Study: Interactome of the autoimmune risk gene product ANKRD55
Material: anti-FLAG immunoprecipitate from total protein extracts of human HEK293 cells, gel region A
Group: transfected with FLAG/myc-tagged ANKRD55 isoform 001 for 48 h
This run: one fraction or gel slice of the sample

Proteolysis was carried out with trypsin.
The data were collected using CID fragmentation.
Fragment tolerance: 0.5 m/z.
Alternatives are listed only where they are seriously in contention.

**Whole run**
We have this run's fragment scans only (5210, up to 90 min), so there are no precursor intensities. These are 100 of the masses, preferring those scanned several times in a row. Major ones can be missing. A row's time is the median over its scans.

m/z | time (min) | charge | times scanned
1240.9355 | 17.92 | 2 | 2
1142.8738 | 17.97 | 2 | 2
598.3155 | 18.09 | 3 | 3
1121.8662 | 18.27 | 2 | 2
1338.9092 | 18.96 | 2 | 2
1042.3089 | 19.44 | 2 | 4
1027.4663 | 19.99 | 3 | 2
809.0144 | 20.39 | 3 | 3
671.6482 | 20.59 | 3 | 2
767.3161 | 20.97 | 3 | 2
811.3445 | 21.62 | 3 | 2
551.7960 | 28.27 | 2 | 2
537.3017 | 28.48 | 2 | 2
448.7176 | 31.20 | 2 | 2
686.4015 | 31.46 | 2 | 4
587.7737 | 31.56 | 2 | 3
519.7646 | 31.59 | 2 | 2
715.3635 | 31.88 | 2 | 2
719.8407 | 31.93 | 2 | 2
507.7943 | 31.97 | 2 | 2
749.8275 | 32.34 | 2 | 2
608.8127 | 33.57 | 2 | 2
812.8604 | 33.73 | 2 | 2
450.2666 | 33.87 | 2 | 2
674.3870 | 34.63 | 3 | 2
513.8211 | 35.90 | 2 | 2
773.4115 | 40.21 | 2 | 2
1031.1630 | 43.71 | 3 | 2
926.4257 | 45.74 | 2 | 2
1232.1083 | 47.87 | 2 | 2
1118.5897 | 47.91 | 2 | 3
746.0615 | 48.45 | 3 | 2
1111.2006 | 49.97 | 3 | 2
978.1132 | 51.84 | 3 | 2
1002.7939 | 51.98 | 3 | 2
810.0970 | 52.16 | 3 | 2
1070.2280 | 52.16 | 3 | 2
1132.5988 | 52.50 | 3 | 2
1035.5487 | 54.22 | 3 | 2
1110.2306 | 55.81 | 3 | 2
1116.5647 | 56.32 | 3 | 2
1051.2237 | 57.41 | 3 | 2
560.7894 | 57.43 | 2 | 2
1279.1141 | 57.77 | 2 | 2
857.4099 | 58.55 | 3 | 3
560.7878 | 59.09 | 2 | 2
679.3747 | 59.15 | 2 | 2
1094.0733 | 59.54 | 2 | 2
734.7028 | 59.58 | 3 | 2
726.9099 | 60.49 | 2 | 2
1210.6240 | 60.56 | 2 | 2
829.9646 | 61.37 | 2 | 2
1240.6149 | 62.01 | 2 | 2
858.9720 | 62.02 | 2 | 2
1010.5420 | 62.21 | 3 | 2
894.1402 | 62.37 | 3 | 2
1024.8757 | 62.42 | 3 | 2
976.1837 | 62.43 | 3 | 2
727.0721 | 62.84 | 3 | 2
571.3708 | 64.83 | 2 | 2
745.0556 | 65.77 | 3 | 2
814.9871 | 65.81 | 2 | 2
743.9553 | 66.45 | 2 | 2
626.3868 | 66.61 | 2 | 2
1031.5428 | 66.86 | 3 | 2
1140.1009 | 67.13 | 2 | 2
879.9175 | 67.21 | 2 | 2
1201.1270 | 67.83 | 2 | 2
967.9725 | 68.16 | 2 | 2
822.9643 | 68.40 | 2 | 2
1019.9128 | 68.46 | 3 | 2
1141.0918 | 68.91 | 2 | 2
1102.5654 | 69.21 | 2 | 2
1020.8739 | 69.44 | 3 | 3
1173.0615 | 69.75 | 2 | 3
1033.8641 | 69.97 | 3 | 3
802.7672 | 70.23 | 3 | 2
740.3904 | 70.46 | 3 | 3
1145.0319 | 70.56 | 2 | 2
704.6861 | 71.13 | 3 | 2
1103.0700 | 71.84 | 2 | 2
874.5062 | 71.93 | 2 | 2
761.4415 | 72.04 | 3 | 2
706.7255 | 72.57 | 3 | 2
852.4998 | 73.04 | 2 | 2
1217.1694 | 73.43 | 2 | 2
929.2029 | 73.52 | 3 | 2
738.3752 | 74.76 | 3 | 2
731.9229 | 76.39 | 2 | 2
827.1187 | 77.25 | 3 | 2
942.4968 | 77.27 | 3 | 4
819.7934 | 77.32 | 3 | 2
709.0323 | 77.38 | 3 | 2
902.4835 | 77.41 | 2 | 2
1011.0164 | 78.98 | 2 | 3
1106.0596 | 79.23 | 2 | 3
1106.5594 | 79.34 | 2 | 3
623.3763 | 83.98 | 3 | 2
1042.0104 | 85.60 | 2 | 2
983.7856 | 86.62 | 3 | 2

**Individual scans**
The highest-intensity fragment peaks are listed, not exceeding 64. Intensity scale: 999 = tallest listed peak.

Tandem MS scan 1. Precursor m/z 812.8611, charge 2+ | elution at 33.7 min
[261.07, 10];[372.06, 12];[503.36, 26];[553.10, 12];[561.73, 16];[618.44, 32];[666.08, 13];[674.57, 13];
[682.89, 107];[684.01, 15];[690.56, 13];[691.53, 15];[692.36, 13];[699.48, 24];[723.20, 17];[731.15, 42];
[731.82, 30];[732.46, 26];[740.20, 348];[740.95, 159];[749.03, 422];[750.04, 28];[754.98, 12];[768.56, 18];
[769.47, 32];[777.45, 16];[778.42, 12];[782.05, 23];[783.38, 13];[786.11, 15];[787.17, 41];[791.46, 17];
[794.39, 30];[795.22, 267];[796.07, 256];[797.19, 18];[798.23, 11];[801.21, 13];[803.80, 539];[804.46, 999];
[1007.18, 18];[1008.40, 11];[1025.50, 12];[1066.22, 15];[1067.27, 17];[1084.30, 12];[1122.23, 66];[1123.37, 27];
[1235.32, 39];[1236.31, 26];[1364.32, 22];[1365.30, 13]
Best match: KDDEENYLDLFSH, probability 0.98
Protein: KH domain-containing, RNA-binding, signal transduction-associated protein 1 (KHDRBS1, Q07666)
Fragment annotation: 803.80: prec-18(2+), 749.03: y(12)(2+), 1122.23: b(9), 1235.32: b(10), 1123.37: b(9) isotope, 1236.31: b(10) isotope, 503.36: y(4)

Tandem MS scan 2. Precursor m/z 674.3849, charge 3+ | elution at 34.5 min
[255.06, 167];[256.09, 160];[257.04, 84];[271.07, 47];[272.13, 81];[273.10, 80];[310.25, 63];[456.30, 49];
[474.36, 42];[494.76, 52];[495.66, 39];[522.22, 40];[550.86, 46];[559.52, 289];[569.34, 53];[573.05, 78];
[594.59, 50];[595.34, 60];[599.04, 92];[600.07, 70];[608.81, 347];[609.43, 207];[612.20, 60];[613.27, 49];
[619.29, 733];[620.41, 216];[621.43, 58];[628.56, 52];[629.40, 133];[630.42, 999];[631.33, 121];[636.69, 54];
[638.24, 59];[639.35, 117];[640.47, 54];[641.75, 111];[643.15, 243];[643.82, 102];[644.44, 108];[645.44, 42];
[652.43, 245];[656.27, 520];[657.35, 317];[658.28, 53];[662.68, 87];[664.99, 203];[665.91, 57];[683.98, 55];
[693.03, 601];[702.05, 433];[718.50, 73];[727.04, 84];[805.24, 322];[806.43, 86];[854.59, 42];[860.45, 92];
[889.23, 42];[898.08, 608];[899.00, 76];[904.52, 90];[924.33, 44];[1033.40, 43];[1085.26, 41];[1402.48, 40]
Best match: LLSVRPGHQEVSVPPHLR, probability 0.99
Protein: Ankyrin repeat domain-containing protein 55 (ANKRD55, Q3KP44)
Fragment annotation: 619.29: y(5), 898.08: y(16)(2+), 693.03: b(13)-18(2+), 702.05: b(13)(2+), 608.81: b(11)(2+), 805.24: y(7) or y(14)(2+), 559.52: b(10)(2+), 652.43: b(12)(2+), 620.41: y(5) isotope, 643.82: b(12)-17(2+) or b(12)-18(2+), 860.45: b(8), 599.04: y(16)(3+), 904.52: y(8), 727.04: y(13)(2+), 310.25: y(5)(2+), 569.34: b(5), 494.76: b(9)(2+), 271.07: y(2)-17, 1033.40: y(9), 854.59: y(15)(2+), 522.22: y(4)

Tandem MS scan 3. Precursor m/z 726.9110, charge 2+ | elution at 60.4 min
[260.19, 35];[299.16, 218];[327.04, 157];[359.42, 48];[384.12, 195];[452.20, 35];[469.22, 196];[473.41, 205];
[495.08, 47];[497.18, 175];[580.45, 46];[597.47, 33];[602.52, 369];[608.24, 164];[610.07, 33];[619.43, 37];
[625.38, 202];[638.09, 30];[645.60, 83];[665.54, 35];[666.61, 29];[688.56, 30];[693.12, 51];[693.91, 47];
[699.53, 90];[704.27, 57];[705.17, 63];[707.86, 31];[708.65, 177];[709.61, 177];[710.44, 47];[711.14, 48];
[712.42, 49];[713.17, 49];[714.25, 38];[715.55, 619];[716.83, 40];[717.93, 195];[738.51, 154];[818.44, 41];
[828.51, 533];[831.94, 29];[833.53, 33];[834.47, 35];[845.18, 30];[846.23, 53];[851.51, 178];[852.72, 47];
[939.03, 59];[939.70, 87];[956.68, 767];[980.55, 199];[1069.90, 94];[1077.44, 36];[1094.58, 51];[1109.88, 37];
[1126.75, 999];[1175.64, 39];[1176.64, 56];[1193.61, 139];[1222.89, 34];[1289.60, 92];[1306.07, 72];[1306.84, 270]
Best match: YYGLQILENVIK, probability 0.99
Protein: Exportin-1 (XPO1, O14980)
Fragment annotation: 1126.75: y(10), 956.68: y(8), 715.55: y(6), 828.51: y(7), 602.52: y(5), 1306.84: b(11), 299.16: a(2), 473.41: y(4), 625.38: b(5), 980.55: b(8), 469.22: a(4), 717.93: prec-18(2+), 384.12: b(3), 851.51: b(7), 497.18: b(4), 608.24: b(5)-17, 327.04: b(2), 738.51: b(6), 1193.61: b(10), 1069.90: y(9), 1289.60: y(11) or b(11)-17, 939.70: y(8)-17, 645.60: y(11)(2+), 1176.64: b(10)-17, 1094.58: b(9), 359.42: y(3), 1175.64: b(10)-18, 834.47: b(7)-17, 260.19: y(2), 833.53: b(7)-18, 597.47: a(5)

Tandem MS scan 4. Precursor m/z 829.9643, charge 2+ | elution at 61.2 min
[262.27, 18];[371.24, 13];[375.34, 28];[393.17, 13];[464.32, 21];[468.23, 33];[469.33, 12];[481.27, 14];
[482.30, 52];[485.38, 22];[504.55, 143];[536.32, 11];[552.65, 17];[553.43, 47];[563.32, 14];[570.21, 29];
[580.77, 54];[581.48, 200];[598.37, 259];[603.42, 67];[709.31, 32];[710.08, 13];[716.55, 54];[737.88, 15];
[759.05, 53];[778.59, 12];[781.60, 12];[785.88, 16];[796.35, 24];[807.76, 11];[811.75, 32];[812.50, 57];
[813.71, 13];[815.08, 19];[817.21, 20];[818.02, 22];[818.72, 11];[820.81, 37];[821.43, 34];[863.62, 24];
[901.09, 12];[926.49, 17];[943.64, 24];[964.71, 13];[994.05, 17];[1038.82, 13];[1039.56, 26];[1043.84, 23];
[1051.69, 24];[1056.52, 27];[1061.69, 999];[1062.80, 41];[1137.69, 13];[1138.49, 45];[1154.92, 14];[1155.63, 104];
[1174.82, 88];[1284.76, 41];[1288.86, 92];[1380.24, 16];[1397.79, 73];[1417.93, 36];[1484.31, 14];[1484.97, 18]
Best match: AAVENLPTFLVELSR, probability 0.99
Protein: Importin subunit beta-1 (KPNB1, Q14974)
Fragment annotation: 1061.69: y(9), 598.37: b(6), 581.48: b(6)-17, 504.55: y(4), 1155.63: b(11), 1288.86: y(11), 1174.82: y(10), 1397.79: b(13), 603.42: y(5), 716.55: y(6), 759.05: y(13)(2+), 1284.76: b(12), 1062.80: y(9) isotope, 1417.93: y(12), 468.23: b(5)-17, 375.34: y(3), 1056.52: b(10), 1039.56: b(10)-17, 943.64: b(9), 863.62: y(7), 796.35: b(8), 1043.84: y(9)-18, 485.38: b(5), 469.33: b(5)-17 isotope

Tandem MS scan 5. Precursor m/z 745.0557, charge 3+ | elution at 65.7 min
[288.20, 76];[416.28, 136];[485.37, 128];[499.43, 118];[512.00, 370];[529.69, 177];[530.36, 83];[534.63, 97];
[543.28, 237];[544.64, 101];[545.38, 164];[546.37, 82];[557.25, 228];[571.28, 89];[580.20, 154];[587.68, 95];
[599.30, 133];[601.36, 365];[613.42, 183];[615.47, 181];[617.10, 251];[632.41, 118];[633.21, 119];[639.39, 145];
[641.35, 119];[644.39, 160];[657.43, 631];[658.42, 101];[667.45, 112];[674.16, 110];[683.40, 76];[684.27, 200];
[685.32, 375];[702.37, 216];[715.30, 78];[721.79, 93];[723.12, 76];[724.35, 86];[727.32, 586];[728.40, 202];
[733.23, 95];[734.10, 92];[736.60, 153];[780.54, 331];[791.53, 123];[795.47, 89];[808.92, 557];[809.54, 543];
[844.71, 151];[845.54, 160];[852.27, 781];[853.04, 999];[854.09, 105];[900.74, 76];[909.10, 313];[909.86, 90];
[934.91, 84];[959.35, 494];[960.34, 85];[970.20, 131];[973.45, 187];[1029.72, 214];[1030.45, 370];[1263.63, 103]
Best match: DTVTISGPQAPVFEFVEQLR, probability 0.99
Protein: Fatty acid synthase (FASN, P49327)
Fragment annotation: 852.27: y(15)(2+), 657.43: b(13)(2+), 808.92: y(14)(2+), 959.35: y(17)(2+), 1030.45: b(19)(2+), 780.54: y(13)(2+), 909.10: y(16)(2+), 973.45: b(18)(2+), 545.38: y(4), 644.39: y(5), 416.28: y(3), 599.30: b(6)-18, 791.53: y(6), 632.41: y(10)(2+), 674.16: b(7), 1263.63: y(10), 534.63: b(11)(2+) or y(8)(2+), 721.79: b(14)(2+), 795.47: b(15)(2+), 530.36: b(5), 723.12: y(12)-18(2+)

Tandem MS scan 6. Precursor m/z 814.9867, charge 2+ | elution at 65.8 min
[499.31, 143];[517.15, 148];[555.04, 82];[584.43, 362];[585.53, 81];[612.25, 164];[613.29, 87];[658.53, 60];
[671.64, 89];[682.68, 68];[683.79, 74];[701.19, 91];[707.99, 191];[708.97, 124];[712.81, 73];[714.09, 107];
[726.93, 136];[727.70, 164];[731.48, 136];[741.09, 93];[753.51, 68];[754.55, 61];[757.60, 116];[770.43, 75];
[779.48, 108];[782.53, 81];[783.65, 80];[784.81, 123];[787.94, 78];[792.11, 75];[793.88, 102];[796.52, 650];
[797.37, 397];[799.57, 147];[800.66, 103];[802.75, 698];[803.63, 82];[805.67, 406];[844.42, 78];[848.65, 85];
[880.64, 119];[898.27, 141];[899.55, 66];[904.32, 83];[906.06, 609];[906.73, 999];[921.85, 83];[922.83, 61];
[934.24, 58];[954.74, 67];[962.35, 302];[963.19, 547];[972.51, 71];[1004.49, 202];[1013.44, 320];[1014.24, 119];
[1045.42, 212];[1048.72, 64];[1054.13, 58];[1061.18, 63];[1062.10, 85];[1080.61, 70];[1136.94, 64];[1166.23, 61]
Best match: TTLEVLQLFPINIK, probability 0.90
Protein: E3 ubiquitin-protein ligase UBR4 (UBR4, Q5T4S7)
Fragment annotation: 805.67: prec-18(2+), 584.43: y(5), 1045.42: b(9), 898.27: b(8), 731.48: y(6), 714.09: y(12)(2+), 585.53: y(5) isotope, 844.42: y(7), 972.51: y(8)

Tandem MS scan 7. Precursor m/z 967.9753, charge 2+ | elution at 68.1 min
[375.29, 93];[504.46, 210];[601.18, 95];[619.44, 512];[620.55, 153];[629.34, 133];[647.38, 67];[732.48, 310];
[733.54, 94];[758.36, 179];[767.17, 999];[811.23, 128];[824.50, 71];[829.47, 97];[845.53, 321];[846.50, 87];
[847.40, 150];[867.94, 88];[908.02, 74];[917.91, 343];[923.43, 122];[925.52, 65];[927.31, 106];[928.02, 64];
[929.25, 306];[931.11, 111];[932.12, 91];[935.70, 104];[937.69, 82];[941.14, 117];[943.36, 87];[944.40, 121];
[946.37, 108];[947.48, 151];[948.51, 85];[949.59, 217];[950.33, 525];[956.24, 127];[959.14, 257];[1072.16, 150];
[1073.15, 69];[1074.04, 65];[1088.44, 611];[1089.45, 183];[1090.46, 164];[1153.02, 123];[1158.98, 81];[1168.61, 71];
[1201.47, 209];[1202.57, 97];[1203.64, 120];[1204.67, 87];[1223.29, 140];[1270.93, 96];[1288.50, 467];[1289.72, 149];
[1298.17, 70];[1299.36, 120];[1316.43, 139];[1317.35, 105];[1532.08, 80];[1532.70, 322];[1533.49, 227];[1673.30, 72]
Best match: EASDPFSLNELLDELSR, probability 0.99
Protein: Condensin-2 complex subunit G2 (NCAPG2, Q86XI2)
Fragment annotation: 767.17: y(13)(2+), 1088.44: y(9), 619.44: y(5), 1288.50: y(11), 1532.70: y(13), 845.53: y(7), 732.48: y(6), 959.14: prec-18(2+), 504.46: y(4), 1201.47: y(10), 1089.45: y(9) isotope, 620.55: y(5) isotope, 847.40: b(8), 1316.43: b(12), 629.34: b(6)-18, 944.40: b(9)-17, 1203.64: b(11), 1317.35: b(12) isotope, 1202.57: y(10) isotope, 829.47: b(8)-18, 601.18: y(10)(2+) or y(5)-18, 733.54: y(6) isotope, 375.29: y(3), 867.94: y(15)(2+), 846.50: y(7) isotope, 1204.67: b(11) isotope, 943.36: b(9)-18, 824.50: y(14)(2+), 647.38: b(6)

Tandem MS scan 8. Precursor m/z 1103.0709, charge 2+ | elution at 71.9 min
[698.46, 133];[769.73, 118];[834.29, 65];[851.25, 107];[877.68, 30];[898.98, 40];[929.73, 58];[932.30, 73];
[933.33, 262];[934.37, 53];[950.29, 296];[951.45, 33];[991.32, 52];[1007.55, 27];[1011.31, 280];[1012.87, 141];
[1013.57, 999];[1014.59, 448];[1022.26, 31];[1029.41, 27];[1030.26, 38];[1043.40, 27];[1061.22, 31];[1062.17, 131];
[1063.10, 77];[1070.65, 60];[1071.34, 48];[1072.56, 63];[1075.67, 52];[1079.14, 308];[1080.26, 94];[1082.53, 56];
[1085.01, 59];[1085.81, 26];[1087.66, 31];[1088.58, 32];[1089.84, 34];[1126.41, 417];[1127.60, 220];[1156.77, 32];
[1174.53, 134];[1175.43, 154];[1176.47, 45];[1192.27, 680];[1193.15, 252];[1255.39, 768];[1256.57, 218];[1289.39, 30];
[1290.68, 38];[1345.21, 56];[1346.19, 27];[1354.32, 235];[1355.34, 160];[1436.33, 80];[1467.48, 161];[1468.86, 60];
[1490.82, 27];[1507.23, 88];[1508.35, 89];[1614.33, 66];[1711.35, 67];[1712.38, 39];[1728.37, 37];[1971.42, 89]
Best match: ALYENM[Oxidation]LVELPFAGFFLSK, probability 0.99
Protein: Ubiquitin-protein ligase E3C (UBE3C, Q15386)
Fragment annotation: 1013.57: y(9), 1255.39: y(11), 1192.27: b(10), 1014.59: y(9) isotope, 1126.41: y(10), 1079.14: b(9), 950.29: b(8), 1011.31: y(17)(2+), 933.33: b(8)-17, 1193.15: b(10) isotope, 1354.32: y(12), 1127.60: y(10) isotope, 1256.57: y(11) isotope, 1467.48: y(13), 1355.34: y(12) isotope, 1175.43: b(10)-17, 1174.53: b(10)-18, 698.46: y(6), 1062.17: b(9)-17, 851.25: b(7), 1080.26: b(9) isotope, 1436.33: b(12), 1063.10: b(9)-17 isotope, 932.30: b(8)-18, 834.29: b(7)-17, 934.37: b(8)-17 isotope, 1176.47: b(10)-17 isotope, 951.45: b(8) isotope, 1061.22: b(9)-18, 1289.39: b(11)

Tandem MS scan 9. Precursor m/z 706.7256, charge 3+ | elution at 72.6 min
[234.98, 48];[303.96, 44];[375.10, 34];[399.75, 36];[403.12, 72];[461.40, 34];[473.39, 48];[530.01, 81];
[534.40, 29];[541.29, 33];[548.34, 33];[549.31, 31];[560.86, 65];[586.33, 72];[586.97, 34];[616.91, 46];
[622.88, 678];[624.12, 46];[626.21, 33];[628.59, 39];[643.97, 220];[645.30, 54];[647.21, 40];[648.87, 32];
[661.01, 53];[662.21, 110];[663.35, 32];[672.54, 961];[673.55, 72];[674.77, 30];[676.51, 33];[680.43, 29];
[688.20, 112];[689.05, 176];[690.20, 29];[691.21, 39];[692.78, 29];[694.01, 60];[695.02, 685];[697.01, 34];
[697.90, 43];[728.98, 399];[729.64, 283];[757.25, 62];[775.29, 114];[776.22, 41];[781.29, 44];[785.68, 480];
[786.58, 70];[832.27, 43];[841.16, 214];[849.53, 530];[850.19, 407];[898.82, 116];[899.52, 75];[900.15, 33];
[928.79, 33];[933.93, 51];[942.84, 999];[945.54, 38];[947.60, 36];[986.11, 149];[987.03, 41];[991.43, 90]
Best match: FSSVQLLGDLLFHISGVTGK, probability 0.99
Protein: Stalled ribosome sensor GCN1 (GCN1, Q92616)
Fragment annotation: 942.84: y(18)(2+), 672.54: y(13)(2+), 849.53: y(16)(2+), 785.68: y(15)(2+), 728.98: y(14)(2+), 729.64: b(13)(2+), 643.97: y(12)(2+), 986.11: y(19)(2+), 898.82: y(17)(2+) or b(17)-18(2+), 775.29: b(7), 662.21: b(6), 530.01: y(10)(2+), 586.33: y(11)(2+), 645.30: b(6)-17, 234.98: b(2), 776.22: b(7) isotope, 945.54: y(9), 947.60: b(9), 461.40: y(5), 548.34: y(6), 663.35: b(6) isotope

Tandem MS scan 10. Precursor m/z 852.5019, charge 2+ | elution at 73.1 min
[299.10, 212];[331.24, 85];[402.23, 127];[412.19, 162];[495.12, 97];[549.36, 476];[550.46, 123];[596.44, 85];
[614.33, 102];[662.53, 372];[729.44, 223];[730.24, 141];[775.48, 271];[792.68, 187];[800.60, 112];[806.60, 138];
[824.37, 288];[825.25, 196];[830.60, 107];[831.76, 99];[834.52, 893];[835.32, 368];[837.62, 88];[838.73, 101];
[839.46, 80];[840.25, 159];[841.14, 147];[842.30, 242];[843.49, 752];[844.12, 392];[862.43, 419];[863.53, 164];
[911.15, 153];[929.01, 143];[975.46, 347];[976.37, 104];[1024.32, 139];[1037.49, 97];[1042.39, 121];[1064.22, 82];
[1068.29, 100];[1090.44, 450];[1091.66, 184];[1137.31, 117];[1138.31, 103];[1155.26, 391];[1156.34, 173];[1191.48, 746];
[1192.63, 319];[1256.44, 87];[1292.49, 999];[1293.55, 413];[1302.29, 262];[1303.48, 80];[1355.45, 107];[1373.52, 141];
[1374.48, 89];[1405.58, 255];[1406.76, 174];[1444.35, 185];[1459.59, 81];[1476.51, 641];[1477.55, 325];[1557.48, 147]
Best match: VQALTTDISLIFAALK, probability 0.99
Protein: La-related protein 1 (LARP1, Q6PKG0)
Fragment annotation: 1292.49: y(12), 843.49: prec-18(2+), 1191.48: y(11), 1476.51: y(14), 549.36: y(5), 1090.44: y(10), 862.43: y(8), 1293.55: y(12) isotope, 662.53: y(6), 975.46: y(9), 1477.55: y(14) isotope, 1192.63: y(11) isotope, 824.37: b(8)-18, 775.48: y(7), 1405.58: y(13), 842.30: b(8), 729.44: b(7), 299.10: b(3), 1406.76: y(13) isotope, 863.53: y(8) isotope, 412.19: b(4), 1373.52: b(13), 1024.32: b(10)-18, 402.23: y(4), 550.46: y(5) isotope, 1042.39: b(10), 976.37: y(9) isotope, 614.33: b(6), 495.12: b(5)-18, 1374.48: b(13) isotope, 596.44: y(11)(2+), 331.24: y(3), 1459.59: y(14)-17

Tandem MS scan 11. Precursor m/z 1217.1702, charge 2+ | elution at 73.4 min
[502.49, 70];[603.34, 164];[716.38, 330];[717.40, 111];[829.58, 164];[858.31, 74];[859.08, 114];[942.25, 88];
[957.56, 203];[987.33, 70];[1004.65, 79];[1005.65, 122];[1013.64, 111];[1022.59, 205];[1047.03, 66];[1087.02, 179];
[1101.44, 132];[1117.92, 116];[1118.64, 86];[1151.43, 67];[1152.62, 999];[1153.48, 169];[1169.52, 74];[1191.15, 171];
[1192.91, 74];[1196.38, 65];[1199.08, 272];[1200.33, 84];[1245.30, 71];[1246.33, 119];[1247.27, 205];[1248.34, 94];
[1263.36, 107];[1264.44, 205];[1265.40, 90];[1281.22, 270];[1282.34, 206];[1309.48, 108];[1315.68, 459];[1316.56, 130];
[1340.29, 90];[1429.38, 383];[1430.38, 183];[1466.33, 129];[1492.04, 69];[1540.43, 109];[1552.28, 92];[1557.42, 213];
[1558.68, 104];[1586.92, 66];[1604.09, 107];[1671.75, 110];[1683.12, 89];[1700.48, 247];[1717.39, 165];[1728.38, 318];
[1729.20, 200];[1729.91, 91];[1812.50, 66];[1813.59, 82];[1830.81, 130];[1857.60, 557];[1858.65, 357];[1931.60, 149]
Best match: FLESVEGNQNYPLLLLTLLEK, probability 0.99
Protein: Exportin-2 (CSE1L, P55060)
Fragment annotation: 1152.62: y(10), 1857.60: y(16), 1315.68: y(11), 1429.38: y(12), 1858.65: y(16) isotope, 716.38: y(6), 1281.22: b(11), 1282.34: b(11) isotope, 1022.59: y(18)(2+), 1264.44: b(11)-17, 1430.38: y(12) isotope, 1087.02: y(19)(2+), 1153.48: y(10) isotope, 603.34: y(5), 829.58: y(7), 1101.44: b(10)-17, 1830.81: b(16), 1316.56: y(11) isotope, 859.08: b(8)-17, 1013.64: y(18)-18(2+), 717.40: y(6) isotope, 1671.75: y(14), 1263.36: b(11)-18, 1265.40: b(11)-17 isotope, 942.25: y(8), 858.31: b(8)-18, 987.33: b(9)-17

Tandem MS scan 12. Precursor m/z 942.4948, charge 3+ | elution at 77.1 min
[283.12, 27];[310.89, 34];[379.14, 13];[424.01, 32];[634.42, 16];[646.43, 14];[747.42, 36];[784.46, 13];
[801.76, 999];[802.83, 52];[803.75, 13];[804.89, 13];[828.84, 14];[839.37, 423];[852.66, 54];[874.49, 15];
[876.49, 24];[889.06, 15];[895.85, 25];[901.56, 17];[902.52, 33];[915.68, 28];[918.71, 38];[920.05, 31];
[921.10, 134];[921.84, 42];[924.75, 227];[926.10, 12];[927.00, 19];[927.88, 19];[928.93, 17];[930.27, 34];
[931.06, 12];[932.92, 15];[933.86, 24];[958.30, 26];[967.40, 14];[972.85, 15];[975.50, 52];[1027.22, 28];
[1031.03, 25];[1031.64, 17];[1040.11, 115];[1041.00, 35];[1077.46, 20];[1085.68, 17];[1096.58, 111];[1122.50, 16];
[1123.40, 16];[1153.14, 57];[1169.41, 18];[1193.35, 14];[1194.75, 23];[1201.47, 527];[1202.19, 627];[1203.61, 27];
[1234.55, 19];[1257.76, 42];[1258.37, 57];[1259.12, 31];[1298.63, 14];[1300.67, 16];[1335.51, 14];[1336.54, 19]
Best match: YFLPIIEM[Oxidation]VPQFLENLTDEELKK, probability 0.99
Protein: Ubiquitin carboxyl-terminal hydrolase 9X (USP9X, Q93008)
Fragment annotation: 801.76: y(20)(3+), 839.37: y(21)(3+), 1040.11: y(17)(2+), 1096.58: y(18)(2+), 1153.14: y(19)(2+), 1258.37: y(21)(2+), 852.66: y(14)(2+), 747.42: b(6), 310.89: b(2), 424.01: b(3), 283.12: a(2), 1031.03: y(17)-18(2+), 876.49: b(7)

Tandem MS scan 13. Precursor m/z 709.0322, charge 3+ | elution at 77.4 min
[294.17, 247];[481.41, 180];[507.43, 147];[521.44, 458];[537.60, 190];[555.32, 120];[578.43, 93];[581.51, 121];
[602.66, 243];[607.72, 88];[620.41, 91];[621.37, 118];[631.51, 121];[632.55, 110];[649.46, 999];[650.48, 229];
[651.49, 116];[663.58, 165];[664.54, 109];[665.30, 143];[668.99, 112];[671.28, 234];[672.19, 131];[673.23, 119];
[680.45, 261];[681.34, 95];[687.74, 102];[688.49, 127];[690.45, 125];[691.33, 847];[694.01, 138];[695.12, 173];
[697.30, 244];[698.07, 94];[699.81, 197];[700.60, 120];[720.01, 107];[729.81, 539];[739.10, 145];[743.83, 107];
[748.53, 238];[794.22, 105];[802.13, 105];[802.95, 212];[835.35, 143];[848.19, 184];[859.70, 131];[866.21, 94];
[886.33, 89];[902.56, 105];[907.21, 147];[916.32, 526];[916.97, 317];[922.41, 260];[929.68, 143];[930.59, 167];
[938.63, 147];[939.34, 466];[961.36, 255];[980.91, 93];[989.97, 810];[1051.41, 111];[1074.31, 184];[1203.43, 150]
Best match: TFEEAAAQLLESSVQNLFK, probability 0.99
Protein: General transcription factor 3C polypeptide 4 (GTF3C4, Q9UKN8)
Fragment annotation: 649.46: y(5), 989.97: b(18)(2+), 729.81: b(14)-18(2+) or y(13)-18(2+), 916.32: b(17)(2+), 939.34: y(17)(2+), 521.44: y(4), 680.45: b(13)-18(2+), 922.41: y(8), 961.36: b(9), 294.17: y(2), 748.53: y(6), 650.48: y(5) isotope, 802.95: b(15)(2+), 848.19: b(8), 481.41: b(9)(2+), 1203.43: b(11), 739.10: y(13)(2+) or b(14)(2+), 835.35: y(7), 1051.41: y(9), 578.43: b(5)

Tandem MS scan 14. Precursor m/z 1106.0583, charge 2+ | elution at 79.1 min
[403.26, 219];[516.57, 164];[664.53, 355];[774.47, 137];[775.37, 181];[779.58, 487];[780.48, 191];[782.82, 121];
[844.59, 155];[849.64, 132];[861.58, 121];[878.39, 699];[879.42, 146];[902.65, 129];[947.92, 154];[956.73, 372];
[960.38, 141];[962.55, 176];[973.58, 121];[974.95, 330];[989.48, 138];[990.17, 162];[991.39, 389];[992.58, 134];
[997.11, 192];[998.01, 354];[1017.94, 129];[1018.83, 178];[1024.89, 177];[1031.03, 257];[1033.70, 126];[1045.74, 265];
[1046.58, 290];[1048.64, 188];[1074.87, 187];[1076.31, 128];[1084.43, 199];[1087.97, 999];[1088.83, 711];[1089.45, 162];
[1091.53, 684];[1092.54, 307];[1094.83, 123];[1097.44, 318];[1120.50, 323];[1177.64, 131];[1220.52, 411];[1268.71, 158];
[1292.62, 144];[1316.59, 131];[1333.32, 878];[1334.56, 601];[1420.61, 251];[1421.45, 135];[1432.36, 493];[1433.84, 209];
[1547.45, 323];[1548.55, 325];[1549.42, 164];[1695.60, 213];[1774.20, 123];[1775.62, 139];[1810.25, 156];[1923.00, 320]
Best match: LGEHNIDVLEGNEQFINAAK, probability 0.99
Protein: Trypsin (P00761, Sus scrofa), a common contaminant
Fragment annotation: 1333.32: y(12), 878.39: b(8), 1091.53: y(10), 1432.36: y(13), 779.58: b(7), 1220.52: y(11), 991.39: b(9), 956.73: y(17)(2+), 664.53: b(6), 1548.55: y(14) isotope, 1120.50: b(10), 1547.45: y(14), 1923.00: b(17), 1092.54: y(10) isotope, 1420.61: b(13), 403.26: y(4), 1695.60: b(15), 780.48: b(7) isotope, 879.42: b(8) isotope, 774.47: y(14)(2+) or y(7)-17, 1421.45: b(13) isotope, 992.58: b(9) isotope, 1177.64: b(11), 1316.59: y(12)-17, 973.58: b(9)-18

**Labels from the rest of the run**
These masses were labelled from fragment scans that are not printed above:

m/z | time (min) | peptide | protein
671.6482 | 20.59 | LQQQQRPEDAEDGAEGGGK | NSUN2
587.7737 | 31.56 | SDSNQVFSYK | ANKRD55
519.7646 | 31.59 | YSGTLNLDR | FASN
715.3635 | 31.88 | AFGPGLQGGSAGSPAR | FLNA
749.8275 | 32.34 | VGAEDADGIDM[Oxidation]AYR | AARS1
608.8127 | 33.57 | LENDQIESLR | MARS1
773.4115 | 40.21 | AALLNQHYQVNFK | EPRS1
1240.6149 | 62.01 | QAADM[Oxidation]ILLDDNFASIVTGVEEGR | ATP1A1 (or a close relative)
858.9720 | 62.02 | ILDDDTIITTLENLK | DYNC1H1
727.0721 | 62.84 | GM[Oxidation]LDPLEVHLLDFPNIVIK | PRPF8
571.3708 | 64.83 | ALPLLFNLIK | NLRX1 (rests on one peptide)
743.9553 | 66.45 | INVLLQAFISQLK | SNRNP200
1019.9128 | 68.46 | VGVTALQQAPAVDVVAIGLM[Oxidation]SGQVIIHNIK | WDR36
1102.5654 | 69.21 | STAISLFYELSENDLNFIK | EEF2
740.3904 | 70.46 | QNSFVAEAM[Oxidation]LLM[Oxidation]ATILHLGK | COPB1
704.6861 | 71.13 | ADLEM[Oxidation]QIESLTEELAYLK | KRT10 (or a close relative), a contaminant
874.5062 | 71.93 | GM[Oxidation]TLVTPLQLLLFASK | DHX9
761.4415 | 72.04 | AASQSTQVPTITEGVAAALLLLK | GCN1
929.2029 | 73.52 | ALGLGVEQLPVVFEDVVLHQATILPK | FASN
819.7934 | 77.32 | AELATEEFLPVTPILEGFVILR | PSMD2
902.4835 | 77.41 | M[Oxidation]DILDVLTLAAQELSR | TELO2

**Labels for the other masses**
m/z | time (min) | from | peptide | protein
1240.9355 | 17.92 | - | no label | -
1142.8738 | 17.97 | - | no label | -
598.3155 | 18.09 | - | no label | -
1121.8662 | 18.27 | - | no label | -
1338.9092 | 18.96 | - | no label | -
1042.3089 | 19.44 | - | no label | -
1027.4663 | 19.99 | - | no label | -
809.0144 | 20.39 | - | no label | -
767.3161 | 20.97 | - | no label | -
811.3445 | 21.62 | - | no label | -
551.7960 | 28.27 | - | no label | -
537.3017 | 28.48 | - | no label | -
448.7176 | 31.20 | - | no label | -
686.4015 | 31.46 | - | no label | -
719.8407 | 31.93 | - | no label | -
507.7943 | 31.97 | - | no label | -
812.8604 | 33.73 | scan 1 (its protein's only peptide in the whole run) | KDDEENYLDLFSH | KHDRBS1 (rests on one peptide)
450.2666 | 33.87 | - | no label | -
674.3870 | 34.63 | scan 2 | LLSVRPGHQEVSVPPHLR | ANKRD55
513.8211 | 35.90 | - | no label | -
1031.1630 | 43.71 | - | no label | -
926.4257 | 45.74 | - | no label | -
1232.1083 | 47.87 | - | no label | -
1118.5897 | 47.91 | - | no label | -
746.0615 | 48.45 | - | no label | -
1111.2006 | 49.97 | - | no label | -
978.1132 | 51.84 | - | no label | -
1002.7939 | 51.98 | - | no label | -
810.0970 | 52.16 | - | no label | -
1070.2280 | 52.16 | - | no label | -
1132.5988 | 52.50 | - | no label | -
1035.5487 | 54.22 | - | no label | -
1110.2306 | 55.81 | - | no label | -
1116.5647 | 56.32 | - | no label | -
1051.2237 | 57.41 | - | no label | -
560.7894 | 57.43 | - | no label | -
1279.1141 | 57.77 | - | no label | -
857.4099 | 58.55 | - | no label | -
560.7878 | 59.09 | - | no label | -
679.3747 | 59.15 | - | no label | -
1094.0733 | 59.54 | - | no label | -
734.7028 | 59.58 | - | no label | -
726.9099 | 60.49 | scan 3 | YYGLQILENVIK | XPO1
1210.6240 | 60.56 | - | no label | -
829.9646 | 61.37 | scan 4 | AAVENLPTFLVELSR | KPNB1
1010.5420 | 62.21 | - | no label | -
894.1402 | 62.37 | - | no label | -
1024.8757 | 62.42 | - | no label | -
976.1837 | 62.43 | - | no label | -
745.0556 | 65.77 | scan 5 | DTVTISGPQAPVFEFVEQLR | FASN
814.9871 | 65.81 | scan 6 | TTLEVLQLFPINIK | UBR4
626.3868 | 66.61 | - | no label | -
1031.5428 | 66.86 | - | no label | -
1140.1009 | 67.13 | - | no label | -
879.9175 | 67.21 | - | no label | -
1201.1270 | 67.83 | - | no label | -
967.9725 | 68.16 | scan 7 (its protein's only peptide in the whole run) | EASDPFSLNELLDELSR | NCAPG2 (rests on one peptide)
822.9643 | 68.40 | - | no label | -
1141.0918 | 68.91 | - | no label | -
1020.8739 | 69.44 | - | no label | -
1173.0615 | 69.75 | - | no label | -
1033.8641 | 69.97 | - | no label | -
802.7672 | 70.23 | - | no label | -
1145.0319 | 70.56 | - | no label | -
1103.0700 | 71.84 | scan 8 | ALYENM[Oxidation]LVELPFAGFFLSK | UBE3C
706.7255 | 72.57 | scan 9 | FSSVQLLGDLLFHISGVTGK | GCN1
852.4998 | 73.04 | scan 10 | VQALTTDISLIFAALK | LARP1
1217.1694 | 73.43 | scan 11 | FLESVEGNQNYPLLLLTLLEK | CSE1L
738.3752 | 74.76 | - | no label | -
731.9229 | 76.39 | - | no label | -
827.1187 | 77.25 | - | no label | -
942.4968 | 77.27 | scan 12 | YFLPIIEM[Oxidation]VPQFLENLTDEELKK | USP9X
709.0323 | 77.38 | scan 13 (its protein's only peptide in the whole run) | TFEEAAAQLLESSVQNLFK | GTF3C4 (rests on one peptide)
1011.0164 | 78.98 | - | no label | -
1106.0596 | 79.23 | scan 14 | LGEHNIDVLEGNEQFINAAK | Trypsin (P00761) of Sus scrofa, a contaminant
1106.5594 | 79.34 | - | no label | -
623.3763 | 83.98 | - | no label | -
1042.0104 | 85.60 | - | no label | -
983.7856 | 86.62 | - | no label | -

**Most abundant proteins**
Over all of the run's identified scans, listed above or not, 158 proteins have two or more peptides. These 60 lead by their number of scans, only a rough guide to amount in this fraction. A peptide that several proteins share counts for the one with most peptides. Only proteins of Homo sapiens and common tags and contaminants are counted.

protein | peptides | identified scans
Trypsin (P00761, Sus scrofa), a common contaminant | 15 | 92
DNA-dependent protein kinase catalytic subunit (PRKDC, P78527) | 76 | 86
Multifunctional protein CAD (CAD, P27708) | 42 | 52
Ankyrin repeat domain-containing protein 55 (ANKRD55, Q3KP44) | 23 | 39
Keratin, type I cytoskeletal 10 (KRT10, P13645), a common contaminant | 27 | 38
Fatty acid synthase (FASN, P49327) | 33 | 37
Keratin, type II cytoskeletal 1 (KRT1, P04264), a common contaminant | 24 | 31
Structural maintenance of chromosomes protein 1A (SMC1A, Q14683) | 26 | 28
Clathrin heavy chain 1 (CLTC, Q00610) | 26 | 28
Cytoplasmic dynein 1 heavy chain 1 (DYNC1H1, Q14204) | 25 | 27
Keratin, type I cytoskeletal 9 (KRT9, P35527), a common contaminant | 18 | 27
ATP-dependent RNA helicase A (DHX9, Q08211) | 22 | 25
Leucine-rich PPR motif-containing protein, mitochondrial (LRPPRC, P42704) | 21 | 25
Keratin, type II cytoskeletal 2 epidermal (KRT2, P35908), a common contaminant | 22 | 24
Sodium/potassium-transporting ATPase subunit alpha-1 (ATP1A1, P05023) | 17 | 19
Bifunctional glutamate/proline--tRNA ligase (EPRS1, P07814) | 17 | 19
Stalled ribosome sensor GCN1 (GCN1, Q92616) | 14 | 19
DNA replication licensing factor MCM7 (MCM7, P33993) | 17 | 18
Ubiquitin carboxyl-terminal hydrolase 9X (USP9X, Q93008) | 17 | 17
Elongation factor 2 (EEF2, P13639) | 15 | 17
U5 small nuclear ribonucleoprotein 200 kDa helicase (SNRNP200, O75643) | 15 | 17
C-1-tetrahydrofolate synthase, cytoplasmic (MTHFD1, P11586) | 15 | 16
DNA replication licensing factor MCM6 (MCM6, Q14566) | 15 | 15
Isoleucine--tRNA ligase, cytoplasmic (IARS1, P41252) | 14 | 15
Heat shock protein HSP 90-beta (HSP90AB1, P08238) | 13 | 14
DNA replication licensing factor MCM5 (MCM5, P33992) | 12 | 13
Alanine--tRNA ligase, cytoplasmic (AARS1, P49588) | 10 | 13
26S proteasome non-ATPase regulatory subunit 2 (PSMD2, Q13200) | 8 | 13
Pre-mRNA-processing-splicing factor 8 (PRPF8, Q6P2Q9) | 10 | 12
DNA replication licensing factor MCM4 (MCM4, P33991) | 10 | 12
Tubulin alpha-1A chain (TUBA1A, Q71U36) (or a close relative) | 9 | 12
Exportin-T (XPOT, O43592) | 11 | 11
Exportin-2 (CSE1L, P55060) | 9 | 11
Insulin receptor substrate 4 (IRS4, O14654) | 8 | 11
CCR4-NOT transcription complex subunit 1 (CNOT1, A5YKK6) | 10 | 10
Structural maintenance of chromosomes protein 3 (SMC3, Q9UQE7) | 9 | 10
Nucleolar RNA helicase 2 (DDX21, Q9NR30) | 9 | 10
Cullin-associated NEDD8-dissociated protein 1 (CAND1, Q86VP6) | 9 | 10
Myb-binding protein 1A (MYBBP1A, Q9BQG0) | 8 | 10
Coatomer subunit alpha (COPA, P53621) | 8 | 10
Coatomer subunit beta (COPB1, P53618) | 8 | 10
Dynamin-2 (DNM2, P50570) | 9 | 9
Keratin, type II cytoskeletal 5 (KRT5, P13647), a common contaminant | 9 | 9
Tubulin beta chain (TUBB, P07437) | 9 | 9
WD repeat-containing protein 36 (WDR36, Q8NI36) | 8 | 9
Methionine--tRNA ligase, cytoplasmic (MARS1, P56192) | 7 | 9
Heterogeneous nuclear ribonucleoprotein U (HNRNPU, Q00839) | 8 | 8
Leucine--tRNA ligase, cytoplasmic (LARS1, Q9P2J5) | 8 | 8
Keratin, type I cytoskeletal 14 (KRT14, P02533), a common contaminant | 8 | 8
Exportin-1 (XPO1, O14980) | 8 | 8
Sarcoplasmic/endoplasmic reticulum calcium ATPase 2 (ATP2A2, P16615) | 8 | 8
Delta-1-pyrroline-5-carboxylate synthase (ALDH18A1, P54886) | 8 | 8
Importin subunit beta-1 (KPNB1, Q14974) | 7 | 8
MMS19 nucleotide excision repair protein homolog (MMS19, Q96T76) | 5 | 8
DNA replication licensing factor MCM3 (MCM3, P25205) | 7 | 7
E3 ubiquitin-protein ligase UBR5 (UBR5, O95071) | 7 | 7
DNA mismatch repair protein Msh2 (MSH2, P43246) | 7 | 7
Heat shock 70 kDa protein 1A (HSPA1A, P0DMV8) | 7 | 7
Nucleolin (NCL, P19338) | 7 | 7
Regulator of nonsense transcripts 1 (UPF1, Q92900) | 7 | 7